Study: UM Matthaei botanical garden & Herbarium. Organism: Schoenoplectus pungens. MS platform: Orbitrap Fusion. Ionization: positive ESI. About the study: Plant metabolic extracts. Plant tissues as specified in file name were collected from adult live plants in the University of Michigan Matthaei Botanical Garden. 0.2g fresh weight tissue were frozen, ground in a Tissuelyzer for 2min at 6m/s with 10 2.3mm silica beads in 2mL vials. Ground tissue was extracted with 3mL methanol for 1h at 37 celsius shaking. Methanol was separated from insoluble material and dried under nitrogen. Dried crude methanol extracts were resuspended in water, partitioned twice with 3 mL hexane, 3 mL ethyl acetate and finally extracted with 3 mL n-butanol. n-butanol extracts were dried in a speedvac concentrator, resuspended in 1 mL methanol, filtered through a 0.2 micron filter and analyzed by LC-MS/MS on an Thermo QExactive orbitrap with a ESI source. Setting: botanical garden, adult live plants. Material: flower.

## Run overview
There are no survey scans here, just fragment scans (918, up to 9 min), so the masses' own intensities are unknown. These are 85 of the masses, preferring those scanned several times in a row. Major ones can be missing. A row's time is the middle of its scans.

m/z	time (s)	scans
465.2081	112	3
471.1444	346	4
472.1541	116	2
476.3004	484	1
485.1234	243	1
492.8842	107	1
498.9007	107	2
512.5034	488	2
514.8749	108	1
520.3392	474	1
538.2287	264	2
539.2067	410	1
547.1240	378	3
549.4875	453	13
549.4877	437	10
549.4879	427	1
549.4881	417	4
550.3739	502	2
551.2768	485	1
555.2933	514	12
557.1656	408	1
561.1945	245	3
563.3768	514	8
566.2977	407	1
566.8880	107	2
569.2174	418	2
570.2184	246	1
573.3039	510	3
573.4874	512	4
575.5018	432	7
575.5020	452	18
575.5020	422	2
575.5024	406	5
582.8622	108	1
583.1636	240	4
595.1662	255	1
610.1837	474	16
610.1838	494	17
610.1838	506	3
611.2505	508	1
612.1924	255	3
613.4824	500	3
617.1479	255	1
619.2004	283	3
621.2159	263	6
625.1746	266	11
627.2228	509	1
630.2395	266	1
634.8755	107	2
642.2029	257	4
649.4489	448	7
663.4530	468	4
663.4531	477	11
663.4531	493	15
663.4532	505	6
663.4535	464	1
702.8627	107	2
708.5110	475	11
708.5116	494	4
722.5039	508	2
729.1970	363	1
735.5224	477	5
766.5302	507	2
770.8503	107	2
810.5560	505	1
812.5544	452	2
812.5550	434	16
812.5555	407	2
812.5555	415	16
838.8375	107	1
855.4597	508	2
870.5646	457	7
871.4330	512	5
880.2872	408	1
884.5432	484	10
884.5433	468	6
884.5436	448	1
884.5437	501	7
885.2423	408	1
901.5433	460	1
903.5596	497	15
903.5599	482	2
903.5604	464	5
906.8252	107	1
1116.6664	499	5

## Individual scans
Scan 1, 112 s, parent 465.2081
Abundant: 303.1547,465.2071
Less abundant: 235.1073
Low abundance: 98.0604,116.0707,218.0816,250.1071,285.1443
Tentatively COC1=C(NC(CCC(N)=O)COC2OC(CO)C(O)C(O)C2O)CC(O)(CO)CC1=O or a related isomer (C19H32N2O11, [M+H]+).
Candidates for C19H32N2O11 [M+H]+, with the chance of each: COC1=C(NC(CCC(N)=O)COC2OC(CO)C(O)C(O)C2O)CC(O)(CO)CC1=O 38%; COC1=C(NC(CCC(N)=O)COC2C(CO)OC(O)C(O)C2O)CC(O)(CO)CC1=O 18%; COC1=C(NC(CO)CCC(N)=O)CC(CO)(OC2C(CO)OC(O)C(O)C2O)CC1=O 3%; not listed 41%
Annotated peaks: 465.2071 C19H33N2O11+ (precursor); 303.1547 C13H23N2O6+ (C6H10O5 lost); 285.1443 C13H21N2O5+ (C6H12O6 lost); 250.1071 C13H16NO4+; 235.1073 C12H15N2O3+; 218.0816 C12H12NO3+; 116.0707 C5H10NO2+; 98.0604 C5H8NO+

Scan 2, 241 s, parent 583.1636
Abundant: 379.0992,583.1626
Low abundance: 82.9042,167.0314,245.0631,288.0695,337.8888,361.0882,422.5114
Tentatively COc1cc(C=CC(=O)OC2C(O)C(CO)OC2(CO)OC2OC(COC(C)=O)C(O)C(O)C2O)ccc1O or a related isomer (C24H32O15, [M+Na]+). Class: Cinnamic acids and derivatives.
Candidates for C24H32O15 [M+Na]+, with the chance of each: COc1cc(C=CC(=O)OC2C(O)C(CO)OC2(CO)OC2OC(COC(C)=O)C(O)C(O)C2O)ccc1O 18%; COc1cc(C=CC(=O)OCC2OC(CO)(OC3OC(COC(C)=O)C(O)C(O)C3O)C(O)C2O)ccc1O 9%; COc1cc(C=CC(=O)OC2C(O)C(CO)OC2(CO)OC2OC(CO)C(O)C(O)C2OC(C)=O)ccc1O (in silico) 6%; not listed 67%
Annotated peaks: 583.1626 C24H32NaO15+ (precursor); 379.0992 C16H20NaO9+; 361.0882 C16H18NaO8+; 245.0631 C8H14NaO7+; 167.0314 C6H8NaO4+

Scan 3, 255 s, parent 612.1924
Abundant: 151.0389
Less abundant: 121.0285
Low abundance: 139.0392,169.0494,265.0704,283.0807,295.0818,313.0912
Likely COc1cc2ccc1OC1OC(COC(=O)c3ccc(cc3)OC3OC(COC2=O)C(O)C(O)C3O)C(O)C(O)C1O or a close isomer (C27H30O15, [M+NH4]+). Class: Tannins.
Annotated peaks: 313.0912 C14H17O8+; 295.0818 C14H15O7+; 283.0807 C13H15O7+; 265.0704 C13H13O6+; 169.0494 C8H9O4+; 151.0389 C8H7O3+; 121.0285 C7H5O2+

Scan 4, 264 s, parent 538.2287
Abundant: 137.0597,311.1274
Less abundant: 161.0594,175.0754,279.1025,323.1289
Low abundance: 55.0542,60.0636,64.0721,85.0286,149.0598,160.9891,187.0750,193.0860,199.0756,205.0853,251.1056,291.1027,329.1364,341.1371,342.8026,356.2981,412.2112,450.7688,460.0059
Level 3: C26H32O11 | [M+NH4]+ | Dehydrodiconiferyl alcohol 4-O-beta-D-glucopyranoside or isomer | COc1cc(C2Oc3c(OC)cc(C=CCO)cc3C2CO)ccc1OC1OC(CO)C(O)C(O)C1O. Class: Phenylpropanoids and polyketides / 2-arylbenzofuran flavonoids.
Annotated peaks: 341.1371 C20H21O5+ (C6H15NO6 lost); 311.1274 C19H19O4+; 291.1027 C19H15O3+; 279.1025 C18H15O3+; 251.1056 C17H15O2+; 205.0853 C12H13O3+; 199.0756 C13H11O2+; 193.0860 C11H13O3+; 187.0750 C12H11O2+; 175.0754 C11H11O2+; 161.0594 C10H9O2+; 149.0598 C9H9O2+; 137.0597 C8H9O2+; 85.0286 C4H5O2+

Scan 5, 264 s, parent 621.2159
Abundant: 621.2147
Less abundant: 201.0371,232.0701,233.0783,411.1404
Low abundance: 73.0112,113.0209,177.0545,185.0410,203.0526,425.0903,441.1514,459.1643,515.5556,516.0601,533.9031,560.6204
C28H38NaO14+; most likely C28H38O14 as [M+Na]+. No structure assigned.
Candidates for C28H38O14 [M+Na]+, with the chance of each: COc1cc(C(OC2OC(CO)C(O)C(O)C2O)C(CO)Oc2c(OC)cc(C=CCO)cc2OC)cc(OC)c1O 49%; COc1cc(C(O)C(COC2OC(CO)C(O)C(O)C2O)Oc2c(OC)cc(CC=CO)cc2OC)cc(OC)c1O 10%; COc1cc(C(O)C(COC2C(O)OC(CO)C(O)C2O)Oc2c(OC)cc(C=CCO)cc2OC)cc(OC)c1O 4%; not listed 37%
Annotated peaks: 621.2147 C28H38NaO14+ (precursor); 441.1514 C22H26NaO8+ (C6H12O6 lost); 425.0903 C13H22NaO14+ (C15H16 lost); 411.1404 C21H24NaO7+; 233.0783 C11H14NaO4+; 232.0701 C11H13NaO4+•; 203.0526 C6H12NaO6+; 201.0371 C6H10NaO6+; 177.0545 C10H9O3+; 113.0209 C3H6NaO3+

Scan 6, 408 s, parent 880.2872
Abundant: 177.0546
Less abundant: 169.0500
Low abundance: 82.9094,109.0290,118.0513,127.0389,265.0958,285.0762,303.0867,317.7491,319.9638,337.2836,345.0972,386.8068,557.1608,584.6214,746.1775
Tentatively COc1cc(C=CC(=O)OCC2OC(COC(C)=O)(OC3OC(COC(C)=O)C(O)C(OC(C)=O)C3OC(C)=O)C(OC(=O)C=Cc3ccc(O)c(OC)c3)C2O)ccc1O or a related isomer (C40H46O21, [M+NH4]+). Class: Carboxylic acids and derivatives.
Annotated peaks: 746.1775 C30H36NO21+ (C10H14 lost); 345.0972 C18H17O7+; 303.0867 C16H15O6+; 285.0762 C16H13O5+; 177.0546 C10H9O3+; 169.0500 C8H9O4+; 127.0389 C6H7O3+; 109.0290 C6H5O2+

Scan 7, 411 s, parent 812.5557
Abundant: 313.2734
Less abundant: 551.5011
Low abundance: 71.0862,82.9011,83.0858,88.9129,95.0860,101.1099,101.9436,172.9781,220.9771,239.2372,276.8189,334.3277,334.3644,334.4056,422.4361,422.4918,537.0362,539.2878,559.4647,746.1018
sulfoquinovosyldiacylglycerol; SQDG 16:0_16:0; C41H78O12S; [M+NH4]+.
Annotated peaks: 551.5011 C35H67O4+; 539.2878 C25H47O10S+; 422.4361 C28H56NO+; 313.2734 C19H37O3+; 239.2372 C16H31O+; 95.0860 C7H11+

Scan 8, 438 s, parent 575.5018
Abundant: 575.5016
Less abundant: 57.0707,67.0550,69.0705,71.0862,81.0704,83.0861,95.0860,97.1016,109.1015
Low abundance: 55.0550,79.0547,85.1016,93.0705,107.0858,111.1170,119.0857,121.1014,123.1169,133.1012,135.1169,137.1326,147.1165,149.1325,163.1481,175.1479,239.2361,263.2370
C37H67O4+; most likely C37H68O5 as [M+H-H2O]+. No structure assigned. Class: Glycerolipids.
Annotated peaks: 575.5016 C37H67O4+ (precursor); 263.2370 C18H31O+; 239.2361 C16H31O+; 175.1479 C13H19+; 163.1481 C12H19+; 149.1325 C11H17+; 147.1165 C11H15+; 137.1326 C10H17+; 135.1169 C10H15+; 133.1012 C10H13+; 123.1169 C9H15+; 121.1014 C9H13+; 119.0857 C9H11+; 111.1170 C8H15+; 109.1015 C8H13+; 107.0858 C8H11+; 97.1016 C7H13+; 95.0860 C7H11+; 93.0705 C7H9+; 85.1016 C6H13+; 83.0861 C6H11+; 81.0704 C6H9+; 79.0547 C6H7+; 71.0862 C5H11+; 69.0705 C5H9+; 67.0550 C5H7+; 57.0707 C4H9+; 55.0550 C4H7+

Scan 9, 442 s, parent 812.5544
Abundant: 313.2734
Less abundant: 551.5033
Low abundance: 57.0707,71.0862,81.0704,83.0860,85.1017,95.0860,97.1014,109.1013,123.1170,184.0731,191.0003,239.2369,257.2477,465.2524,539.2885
Fragments are those of a sulfoquinovosyldiacylglycerol. Mass fits SQDG 16:0_16:0, C41H78O12S, as [M+NH4]+.
Annotated peaks: 551.5033 C35H67O4+; 539.2885 C25H47O10S+; 313.2734 C19H37O3+; 239.2369 C16H31O+

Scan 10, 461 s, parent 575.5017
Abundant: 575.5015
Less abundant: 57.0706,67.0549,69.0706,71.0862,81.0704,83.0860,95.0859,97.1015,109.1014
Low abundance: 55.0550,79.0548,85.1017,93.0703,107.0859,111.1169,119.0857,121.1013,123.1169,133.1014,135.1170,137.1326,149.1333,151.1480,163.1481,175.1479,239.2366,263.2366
C37H67O4+; most likely C37H68O5 as [M+H-H2O]+. No structure assigned. Class: Glycerolipids.
Annotated peaks: 575.5015 C37H67O4+ (precursor); 263.2366 C18H31O+; 239.2366 C16H31O+; 175.1479 C13H19+; 163.1481 C12H19+; 151.1480 C11H19+; 149.1333 C11H17+; 137.1326 C10H17+; 135.1170 C10H15+; 133.1014 C10H13+; 123.1169 C9H15+; 121.1013 C9H13+; 119.0857 C9H11+; 111.1169 C8H15+; 109.1014 C8H13+; 107.0859 C8H11+; 97.1015 C7H13+; 95.0859 C7H11+; 93.0703 C7H9+; 85.1017 C6H13+; 83.0860 C6H11+; 81.0704 C6H9+; 79.0548 C6H7+; 71.0862 C5H11+; 69.0706 C5H9+; 67.0549 C5H7+; 57.0706 C4H9+; 55.0550 C4H7+

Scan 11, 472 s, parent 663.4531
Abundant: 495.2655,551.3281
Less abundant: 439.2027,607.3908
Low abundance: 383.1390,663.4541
Level 2: Tris(2,4-di-tert-butylphenyl)phosphate | C42H63O4P | [M+H]+ | CC(C)(C)c1cc(C(C)(C)C)ccc1OP(=O)(Oc1ccc(C(C)(C)C)cc1C(C)(C)C)Oc1ccc(C(C)(C)C)cc1C(C)(C)C. (Organic acids and derivatives > Organic phosphoric acids and derivatives).
Annotated peaks: 663.4541 C42H64O4P+ (precursor); 607.3908 C38H56O4P+ (C4H8 lost); 551.3281 C34H48O4P+ (C8H16 lost); 495.2655 C30H40O4P+ (C12H24 lost); 439.2027 C26H32O4P+

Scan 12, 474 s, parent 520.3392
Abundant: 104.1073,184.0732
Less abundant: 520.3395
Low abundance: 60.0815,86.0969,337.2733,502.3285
[M+H]+ of LPC 18:2, C26H50NO7P (rule-based lipid annotation).
Annotated peaks: 520.3395 C26H51NO7P+ (precursor); 502.3285 C26H49NO6P+ (H2O lost); 184.0732 C5H15NO4P+; 104.1073 C5H14NO+; 86.0969 C5H12N+

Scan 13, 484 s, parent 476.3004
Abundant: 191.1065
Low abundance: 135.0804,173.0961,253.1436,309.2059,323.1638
[M+NH4]+ of C27H38O6, probably CCCCOCCOCC(O)COc1ccc(C(C)(C)c2ccc(OCC3CO3)cc2)cc1. Class: Benzene and substituted derivatives.
Candidates for C27H38O6 [M+NH4]+, with the chance of each: CCCCOCCOCC(O)COc1ccc(C(C)(C)c2ccc(OCC3CO3)cc2)cc1 78%; not listed 22%
Annotated peaks: 309.2059 C18H29O4+ (*C(C)(C)c1ccc(OCC(O)COCCOCCCC)cc1); 191.1065 C12H15O2+ (*C(C)(C)c1ccc(OCC2CO2)cc1); 173.0961 C12H13O+; 135.0804 C9H11O+

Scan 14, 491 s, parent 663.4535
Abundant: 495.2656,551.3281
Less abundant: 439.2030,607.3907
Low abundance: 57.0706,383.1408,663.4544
C42H63O4P, seen as [M+H]+. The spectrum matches Tris(2,4-di-tert-butylphenyl)phosphate, CC(C)(C)c1ccc(OP(=O)(Oc2ccc(C(C)(C)C)cc2C(C)(C)C)Oc2ccc(C(C)(C)C)cc2C(C)(C)C)c(C(C)(C)C)c1 (MSI level 2). Compound class: Organic acids and derivatives > Organic phosphoric acids and derivatives.
Annotated peaks: 663.4544 C42H64O4P+ (precursor); 607.3907 C38H56O4P+ (C4H8 lost); 551.3281 C34H48O4P+ (C8H16 lost); 495.2656 C30H40O4P+ (C12H24 lost); 439.2030 C26H32O4P+; 383.1408 C22H24O4P+

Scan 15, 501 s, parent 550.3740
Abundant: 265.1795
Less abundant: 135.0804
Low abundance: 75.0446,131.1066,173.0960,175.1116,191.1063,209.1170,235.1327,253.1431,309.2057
[M+NH4]+ of C31H48O7; best candidate, uncertain: CCCCOCCOCC(O)COc1ccc(C(C)(C)c2ccc(OCC(O)COCCCC)cc2)cc1. Class: Benzene and substituted derivatives.
Candidates for C31H48O7 [M+NH4]+, with the chance of each: CCCCOCCOCC(O)COc1ccc(C(C)(C)c2ccc(OCC(O)COCCCC)cc2)cc1 65%; CC(C)COCCOCC(O)COc1ccc(C(C)(C)c2ccc(OCC(O)COCC(C)C)cc2)cc1 (in silico) 3%; not listed 32%
Annotated peaks: 309.2057 C18H29O4+; 265.1795 C16H25O3+; 253.1431 C14H21O4+; 173.0960 C12H13O+; 135.0804 C9H11O+; 131.1066 C7H15O2+

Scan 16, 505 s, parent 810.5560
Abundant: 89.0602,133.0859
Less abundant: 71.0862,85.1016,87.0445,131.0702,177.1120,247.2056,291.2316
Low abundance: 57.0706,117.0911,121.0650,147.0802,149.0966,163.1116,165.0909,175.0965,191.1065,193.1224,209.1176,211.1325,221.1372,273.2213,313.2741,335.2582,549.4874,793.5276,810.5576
Tentatively CCCCCCCCCc1ccc(OCCOCCOCCOCCOCCOCCOCCOCCOCCOCCOCCOCCOCCO)cc1 or a related isomer (C41H76O14, [M+NH4]+).
Candidates for C41H76O14 [M+NH4]+, with the chance of each: CCCCCCCCCc1ccc(OCCOCCOCCOCCOCCOCCOCCOCCOCCOCCOCCOCCOCCO)cc1 23%; CCCCCCC(C)(C)c1ccc(OCCOCCOCCOCCOCCOCCOCCOCCOCCOCCOCCOCCOCCO)cc1 5%; CCC(C)CCC(CC)c1ccc(OCCOCCOCCOCCOCCOCCOCCOCCOCCOCCOCCOCCOCCO)cc1 5%; CCCCCC(C)(CC)c1ccc(OCCOCCOCCOCCOCCOCCOCCOCCOCCOCCOCCOCCOCCO)cc1 3%; not listed 64%
Annotated peaks: 810.5576 C41H80NO14+ (precursor); 335.2582 C21H35O3+; 291.2316 C19H31O2+; 273.2213 C19H29O+; 247.2056 C17H27O+; 177.1120 C8H17O4+; 175.0965 C8H15O4+; 165.0909 C10H13O2+; 147.0802 C10H11O+; 133.0859 C6H13O3+; 131.0702 C6H11O3+; 121.0650 C8H9O+; 89.0602 C4H9O2+; 87.0445 C4H7O2+; 85.1016 C6H13+; 71.0862 C5H11+; 57.0706 C4H9+

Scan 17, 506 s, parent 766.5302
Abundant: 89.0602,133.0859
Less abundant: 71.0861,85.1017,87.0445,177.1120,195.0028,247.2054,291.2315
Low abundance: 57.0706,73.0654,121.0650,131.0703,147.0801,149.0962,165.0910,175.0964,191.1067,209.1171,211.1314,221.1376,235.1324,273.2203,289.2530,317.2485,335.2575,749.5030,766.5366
Tentatively CCCCCCCCCc1ccc(OCCOCCOCCOCCOCCOCCOCCOCCOCCOCCOCCOCCO)cc1 or a related isomer (C39H72O13, [M+NH4]+).
Candidates for C39H72O13 [M+NH4]+, with the chance of each: CCCCCCCCCc1ccc(OCCOCCOCCOCCOCCOCCOCCOCCOCCOCCOCCOCCO)cc1 33%; CCCCCCC(C)(C)c1ccc(OCCOCCOCCOCCOCCOCCOCCOCCOCCOCCOCCOCCO)cc1 4%; not listed 63%
Annotated peaks: 766.5366 C39H76NO13+ (precursor); 335.2575 C21H35O3+; 291.2315 C19H31O2+; 273.2203 C19H29O+; 247.2054 C17H27O+; 221.1376 C10H21O5+; 177.1120 C8H17O4+; 175.0964 C8H15O4+; 165.0910 C10H13O2+; 147.0801 C10H11O+; 133.0859 C6H13O3+; 131.0703 C6H11O3+; 121.0650 C8H9O+; 89.0602 C4H9O2+; 87.0445 C4H7O2+; 85.1017 C6H13+; 71.0861 C5H11+; 57.0706 C4H9+

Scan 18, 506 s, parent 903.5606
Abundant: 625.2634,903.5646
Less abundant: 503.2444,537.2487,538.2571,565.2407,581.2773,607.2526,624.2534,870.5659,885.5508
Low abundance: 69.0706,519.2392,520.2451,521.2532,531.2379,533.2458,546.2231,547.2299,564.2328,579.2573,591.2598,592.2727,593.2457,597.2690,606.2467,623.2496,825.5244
Tentatively C=Cc1c(C)c2cc3nc(c4c5nc(cc6[nH]c(cc1[nH]2)c(C)c6CC)C(C)=C5C(=O)OC4(O)C(=O)OC)C(CCC(=O)OCC=C(C)CCCC(C)CCCC(C)CCCC(C)C)C3C or a related isomer (C55H74N4O7, [M+H]+). Class: Tetrapyrroles and derivatives.
Annotated peaks: 903.5646 C55H75N4O7+ (precursor); 885.5508 C55H73N4O6+ (H2O lost); 625.2634 C35H37N4O7+; 623.2496 C35H35N4O7+; 607.2526 C35H35N4O6+; 606.2467 C37H36NO7+; 597.2690 C34H37N4O6+; 592.2727 C37H38NO6+; 591.2598 C35H35N4O5+; 581.2773 C34H37N4O5+; 547.2299 C30H33N3O7+•; 546.2231 C30H32N3O7+; 537.2487 C32H33N4O4+; 520.2451 C29H34N3O6+; 69.0706 C5H9+

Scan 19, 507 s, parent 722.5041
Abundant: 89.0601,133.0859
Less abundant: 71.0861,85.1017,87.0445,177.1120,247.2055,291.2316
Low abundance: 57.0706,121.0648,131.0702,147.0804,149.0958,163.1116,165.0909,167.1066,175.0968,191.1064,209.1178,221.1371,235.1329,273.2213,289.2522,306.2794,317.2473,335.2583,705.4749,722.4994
Tentatively CCCCCCCCCc1ccc(OCCOCCOCCOCCOCCOCCOCCOCCOCCOCCOCCO)cc1 or a related isomer (C37H68O12, [M+NH4]+). Class: Phenol ethers.
Candidates for C37H68O12 [M+NH4]+, with the chance of each: CCCCCCCCCc1ccc(OCCOCCOCCOCCOCCOCCOCCOCCOCCOCCOCCO)cc1 37%; CCCCCCC(C)(C)c1ccc(OCCOCCOCCOCCOCCOCCOCCOCCOCCOCCOCCO)cc1 11%; CCC(C)CCC(CC)c1ccc(OCCOCCOCCOCCOCCOCCOCCOCCOCCOCCOCCO)cc1 6%; not listed 46%
Annotated peaks: 722.4994 C37H72NO12+ (precursor); 335.2583 C21H35O3+; 291.2316 C19H31O2+; 273.2213 C19H29O+; 247.2055 C17H27O+; 191.1064 C12H15O2+; 177.1120 C8H17O4+; 175.0968 C8H15O4+; 165.0909 C10H13O2+; 149.0958 C10H13O+; 147.0804 C10H11O+; 133.0859 C6H13O3+; 131.0702 C6H11O3+; 121.0648 C8H9O+; 89.0601 C4H9O2+; 87.0445 C4H7O2+; 85.1017 C6H13+; 71.0861 C5H11+; 57.0706 C4H9+

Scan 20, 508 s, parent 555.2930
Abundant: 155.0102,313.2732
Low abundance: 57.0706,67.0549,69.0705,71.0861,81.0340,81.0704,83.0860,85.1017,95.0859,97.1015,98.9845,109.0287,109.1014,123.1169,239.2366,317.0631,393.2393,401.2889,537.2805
Lipid LPI 16:0 (C25H49O12P, [M+H-H2O]+); chains and positions are not fixed.
Annotated peaks: 401.2889 C22H41O6+ (C3H7O5P lost); 393.2393 C19H38O6P+ (C6H10O5 lost); 317.0631 C9H18O10P+; 313.2732 C19H37O3+; 239.2366 C16H31O+; 155.0102 C3H8O5P+; 123.1169 C9H15+; 109.1014 C8H13+; 109.0287 C6H5O2+; 98.9845 H4O4P+; 95.0859 C7H11+; 85.1017 C6H13+; 83.0860 C6H11+; 81.0704 C6H9+; 71.0861 C5H11+; 57.0706 C4H9+

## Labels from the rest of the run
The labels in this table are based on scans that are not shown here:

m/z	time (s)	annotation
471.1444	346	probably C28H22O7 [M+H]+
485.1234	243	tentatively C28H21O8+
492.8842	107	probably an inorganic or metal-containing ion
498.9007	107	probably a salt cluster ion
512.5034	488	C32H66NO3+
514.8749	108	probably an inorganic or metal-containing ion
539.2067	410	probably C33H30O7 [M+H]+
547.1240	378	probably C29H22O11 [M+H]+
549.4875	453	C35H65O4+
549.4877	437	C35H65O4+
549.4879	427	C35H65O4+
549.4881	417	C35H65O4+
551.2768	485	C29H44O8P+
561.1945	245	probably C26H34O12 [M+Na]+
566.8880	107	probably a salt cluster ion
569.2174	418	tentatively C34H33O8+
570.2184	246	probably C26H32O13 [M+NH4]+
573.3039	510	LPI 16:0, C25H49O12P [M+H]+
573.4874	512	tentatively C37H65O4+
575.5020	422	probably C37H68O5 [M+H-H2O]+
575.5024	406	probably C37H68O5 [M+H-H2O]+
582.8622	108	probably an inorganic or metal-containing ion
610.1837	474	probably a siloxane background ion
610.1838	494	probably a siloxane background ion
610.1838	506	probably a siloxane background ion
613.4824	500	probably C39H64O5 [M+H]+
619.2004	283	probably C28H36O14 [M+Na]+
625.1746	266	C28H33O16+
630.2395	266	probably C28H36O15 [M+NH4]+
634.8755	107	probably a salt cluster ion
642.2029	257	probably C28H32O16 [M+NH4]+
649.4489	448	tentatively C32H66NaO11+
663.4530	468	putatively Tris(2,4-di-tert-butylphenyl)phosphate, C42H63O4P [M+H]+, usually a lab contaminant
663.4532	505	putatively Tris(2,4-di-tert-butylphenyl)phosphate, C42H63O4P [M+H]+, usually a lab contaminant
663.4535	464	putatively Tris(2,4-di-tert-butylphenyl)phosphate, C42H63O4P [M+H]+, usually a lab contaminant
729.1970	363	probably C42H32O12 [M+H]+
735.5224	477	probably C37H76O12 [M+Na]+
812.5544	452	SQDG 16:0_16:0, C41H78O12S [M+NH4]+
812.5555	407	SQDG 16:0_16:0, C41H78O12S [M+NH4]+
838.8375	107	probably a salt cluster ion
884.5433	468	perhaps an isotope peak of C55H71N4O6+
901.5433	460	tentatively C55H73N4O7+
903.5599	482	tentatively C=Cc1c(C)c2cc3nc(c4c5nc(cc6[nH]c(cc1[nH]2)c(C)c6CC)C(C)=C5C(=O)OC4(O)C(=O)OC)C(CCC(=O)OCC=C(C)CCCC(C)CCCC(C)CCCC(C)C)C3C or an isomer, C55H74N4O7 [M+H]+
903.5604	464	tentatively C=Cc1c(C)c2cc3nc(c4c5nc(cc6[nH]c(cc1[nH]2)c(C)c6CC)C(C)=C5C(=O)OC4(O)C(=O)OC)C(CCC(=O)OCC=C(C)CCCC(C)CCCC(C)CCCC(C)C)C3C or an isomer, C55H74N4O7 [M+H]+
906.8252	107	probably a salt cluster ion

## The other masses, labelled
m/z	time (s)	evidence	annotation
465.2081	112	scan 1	tentatively COC1=C(NC(CCC(N)=O)COC2OC(CO)C(O)C(O)C2O)CC(O)(CO)CC1=O or an isomer, C19H32N2O11 [M+H]+
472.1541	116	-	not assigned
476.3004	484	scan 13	likely CCCCOCCOCC(O)COc1ccc(C(C)(C)c2ccc(OCC3CO3)cc2)cc1, C27H38O6 [M+NH4]+, usually a lab contaminant
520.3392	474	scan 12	LPC 18:2, C26H50NO7P [M+H]+
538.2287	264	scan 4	tentatively Dehydrodiconiferyl alcohol 4-O-beta-D-glucopyranoside or an isomer, C26H32O11 [M+NH4]+
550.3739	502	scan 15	tentatively CCCCOCCOCC(O)COc1ccc(C(C)(C)c2ccc(OCC(O)COCCCC)cc2)cc1, C31H48O7 [M+NH4]+, usually a lab contaminant
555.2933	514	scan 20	LPI 16:0, C25H49O12P [M+H-H2O]+
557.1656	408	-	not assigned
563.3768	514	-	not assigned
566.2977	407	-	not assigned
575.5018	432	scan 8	probably C37H68O5 [M+H-H2O]+
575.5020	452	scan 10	probably C37H68O5 [M+H-H2O]+
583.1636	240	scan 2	tentatively COc1cc(C=CC(=O)OC2C(O)C(CO)OC2(CO)OC2OC(COC(C)=O)C(O)C(O)C2O)ccc1O or an isomer, C24H32O15 [M+Na]+
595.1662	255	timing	probably [M+H]+ of the molecule that gives 612.1924 (C27H30O15)
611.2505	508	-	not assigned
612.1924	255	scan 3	likely COc1cc2ccc1OC1OC(COC(=O)c3ccc(cc3)OC3OC(COC2=O)C(O)C(O)C3O)C(O)C(O)C1O or an isomer, C27H30O15 [M+NH4]+
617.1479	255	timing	probably [M+Na]+ of the molecule that gives 612.1924 (C27H30O15)
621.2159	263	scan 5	probably C28H38O14 [M+Na]+
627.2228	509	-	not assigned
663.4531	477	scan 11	putatively Tris(2,4-di-tert-butylphenyl)phosphate, C42H63O4P [M+H]+, usually a lab contaminant
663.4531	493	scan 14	putatively Tris(2,4-di-tert-butylphenyl)phosphate, C42H63O4P [M+H]+, usually a lab contaminant
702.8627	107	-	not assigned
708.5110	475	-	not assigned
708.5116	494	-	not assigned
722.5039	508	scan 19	tentatively CCCCCCCCCc1ccc(OCCOCCOCCOCCOCCOCCOCCOCCOCCOCCOCCO)cc1 or an isomer, C37H68O12 [M+NH4]+, usually a lab contaminant
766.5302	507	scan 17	tentatively CCCCCCCCCc1ccc(OCCOCCOCCOCCOCCOCCOCCOCCOCCOCCOCCOCCO)cc1 or an isomer, C39H72O13 [M+NH4]+, usually a lab contaminant
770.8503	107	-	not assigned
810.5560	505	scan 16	tentatively CCCCCCCCCc1ccc(OCCOCCOCCOCCOCCOCCOCCOCCOCCOCCOCCOCCOCCO)cc1 or an isomer, C41H76O14 [M+NH4]+, usually a lab contaminant
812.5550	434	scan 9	SQDG 16:0_16:0, C41H78O12S [M+NH4]+
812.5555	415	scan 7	SQDG 16:0_16:0, C41H78O12S [M+NH4]+
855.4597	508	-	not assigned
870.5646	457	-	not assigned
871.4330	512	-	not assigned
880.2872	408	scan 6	tentatively COc1cc(C=CC(=O)OCC2OC(COC(C)=O)(OC3OC(COC(C)=O)C(O)C(OC(C)=O)C3OC(C)=O)C(OC(=O)C=Cc3ccc(O)c(OC)c3)C2O)ccc1O or an isomer, C40H46O21 [M+NH4]+
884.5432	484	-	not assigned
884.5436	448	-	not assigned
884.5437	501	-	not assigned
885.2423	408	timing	probably [M+Na]+ of the molecule that gives 880.2872 (C40H46O21)
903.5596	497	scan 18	tentatively C=Cc1c(C)c2cc3nc(c4c5nc(cc6[nH]c(cc1[nH]2)c(C)c6CC)C(C)=C5C(=O)OC4(O)C(=O)OC)C(CCC(=O)OCC=C(C)CCCC(C)CCCC(C)CCCC(C)C)C3C or an isomer, C55H74N4O7 [M+H]+
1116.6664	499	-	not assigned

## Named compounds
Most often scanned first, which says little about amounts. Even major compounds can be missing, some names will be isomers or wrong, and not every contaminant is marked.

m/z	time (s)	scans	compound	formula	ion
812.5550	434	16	SQDG 16:0_16:0	C41H78O12S	[M+NH4]+
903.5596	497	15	tentatively C=Cc1c(C)c2cc3nc(c4c5nc(cc6[nH]c(cc1[nH]2)c(C)c6CC)C(C)=C5C(=O)OC4(O)C(=O)OC)C(CCC(=O)OCC=C(C)CCCC(C)CCCC(C)CCCC(C)C)C3C or an isomer	C55H74N4O7	[M+H]+
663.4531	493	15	putatively Tris(2,4-di-tert-butylphenyl)phosphate, usually a lab contaminant	C42H63O4P	[M+H]+
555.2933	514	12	LPI 16:0	C25H49O12P	[M+H-H2O]+
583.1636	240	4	tentatively COc1cc(C=CC(=O)OC2C(O)C(CO)OC2(CO)OC2OC(COC(C)=O)C(O)C(O)C2O)ccc1O or an isomer	C24H32O15	[M+Na]+
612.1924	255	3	likely COc1cc2ccc1OC1OC(COC(=O)c3ccc(cc3)OC3OC(COC2=O)C(O)C(O)C3O)C(O)C(O)C1O or an isomer	C27H30O15	[M+NH4]+
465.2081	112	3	tentatively COC1=C(NC(CCC(N)=O)COC2OC(CO)C(O)C(O)C2O)CC(O)(CO)CC1=O or an isomer	C19H32N2O11	[M+H]+
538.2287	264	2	tentatively Dehydrodiconiferyl alcohol 4-O-beta-D-glucopyranoside or an isomer	C26H32O11	[M+NH4]+
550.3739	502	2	tentatively CCCCOCCOCC(O)COc1ccc(C(C)(C)c2ccc(OCC(O)COCCCC)cc2)cc1, usually a lab contaminant	C31H48O7	[M+NH4]+
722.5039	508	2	tentatively CCCCCCCCCc1ccc(OCCOCCOCCOCCOCCOCCOCCOCCOCCOCCOCCO)cc1 or an isomer, usually a lab contaminant	C37H68O12	[M+NH4]+
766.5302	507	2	tentatively CCCCCCCCCc1ccc(OCCOCCOCCOCCOCCOCCOCCOCCOCCOCCOCCOCCO)cc1 or an isomer, usually a lab contaminant	C39H72O13	[M+NH4]+
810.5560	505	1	tentatively CCCCCCCCCc1ccc(OCCOCCOCCOCCOCCOCCOCCOCCOCCOCCOCCOCCOCCO)cc1 or an isomer, usually a lab contaminant	C41H76O14	[M+NH4]+
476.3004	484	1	likely CCCCOCCOCC(O)COc1ccc(C(C)(C)c2ccc(OCC3CO3)cc2)cc1, usually a lab contaminant	C27H38O6	[M+NH4]+
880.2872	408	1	tentatively COc1cc(C=CC(=O)OCC2OC(COC(C)=O)(OC3OC(COC(C)=O)C(O)C(OC(C)=O)C3OC(C)=O)C(OC(=O)C=Cc3ccc(O)c(OC)c3)C2O)ccc1O or an isomer	C40H46O21	[M+NH4]+
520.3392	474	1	LPC 18:2	C26H50NO7P	[M+H]+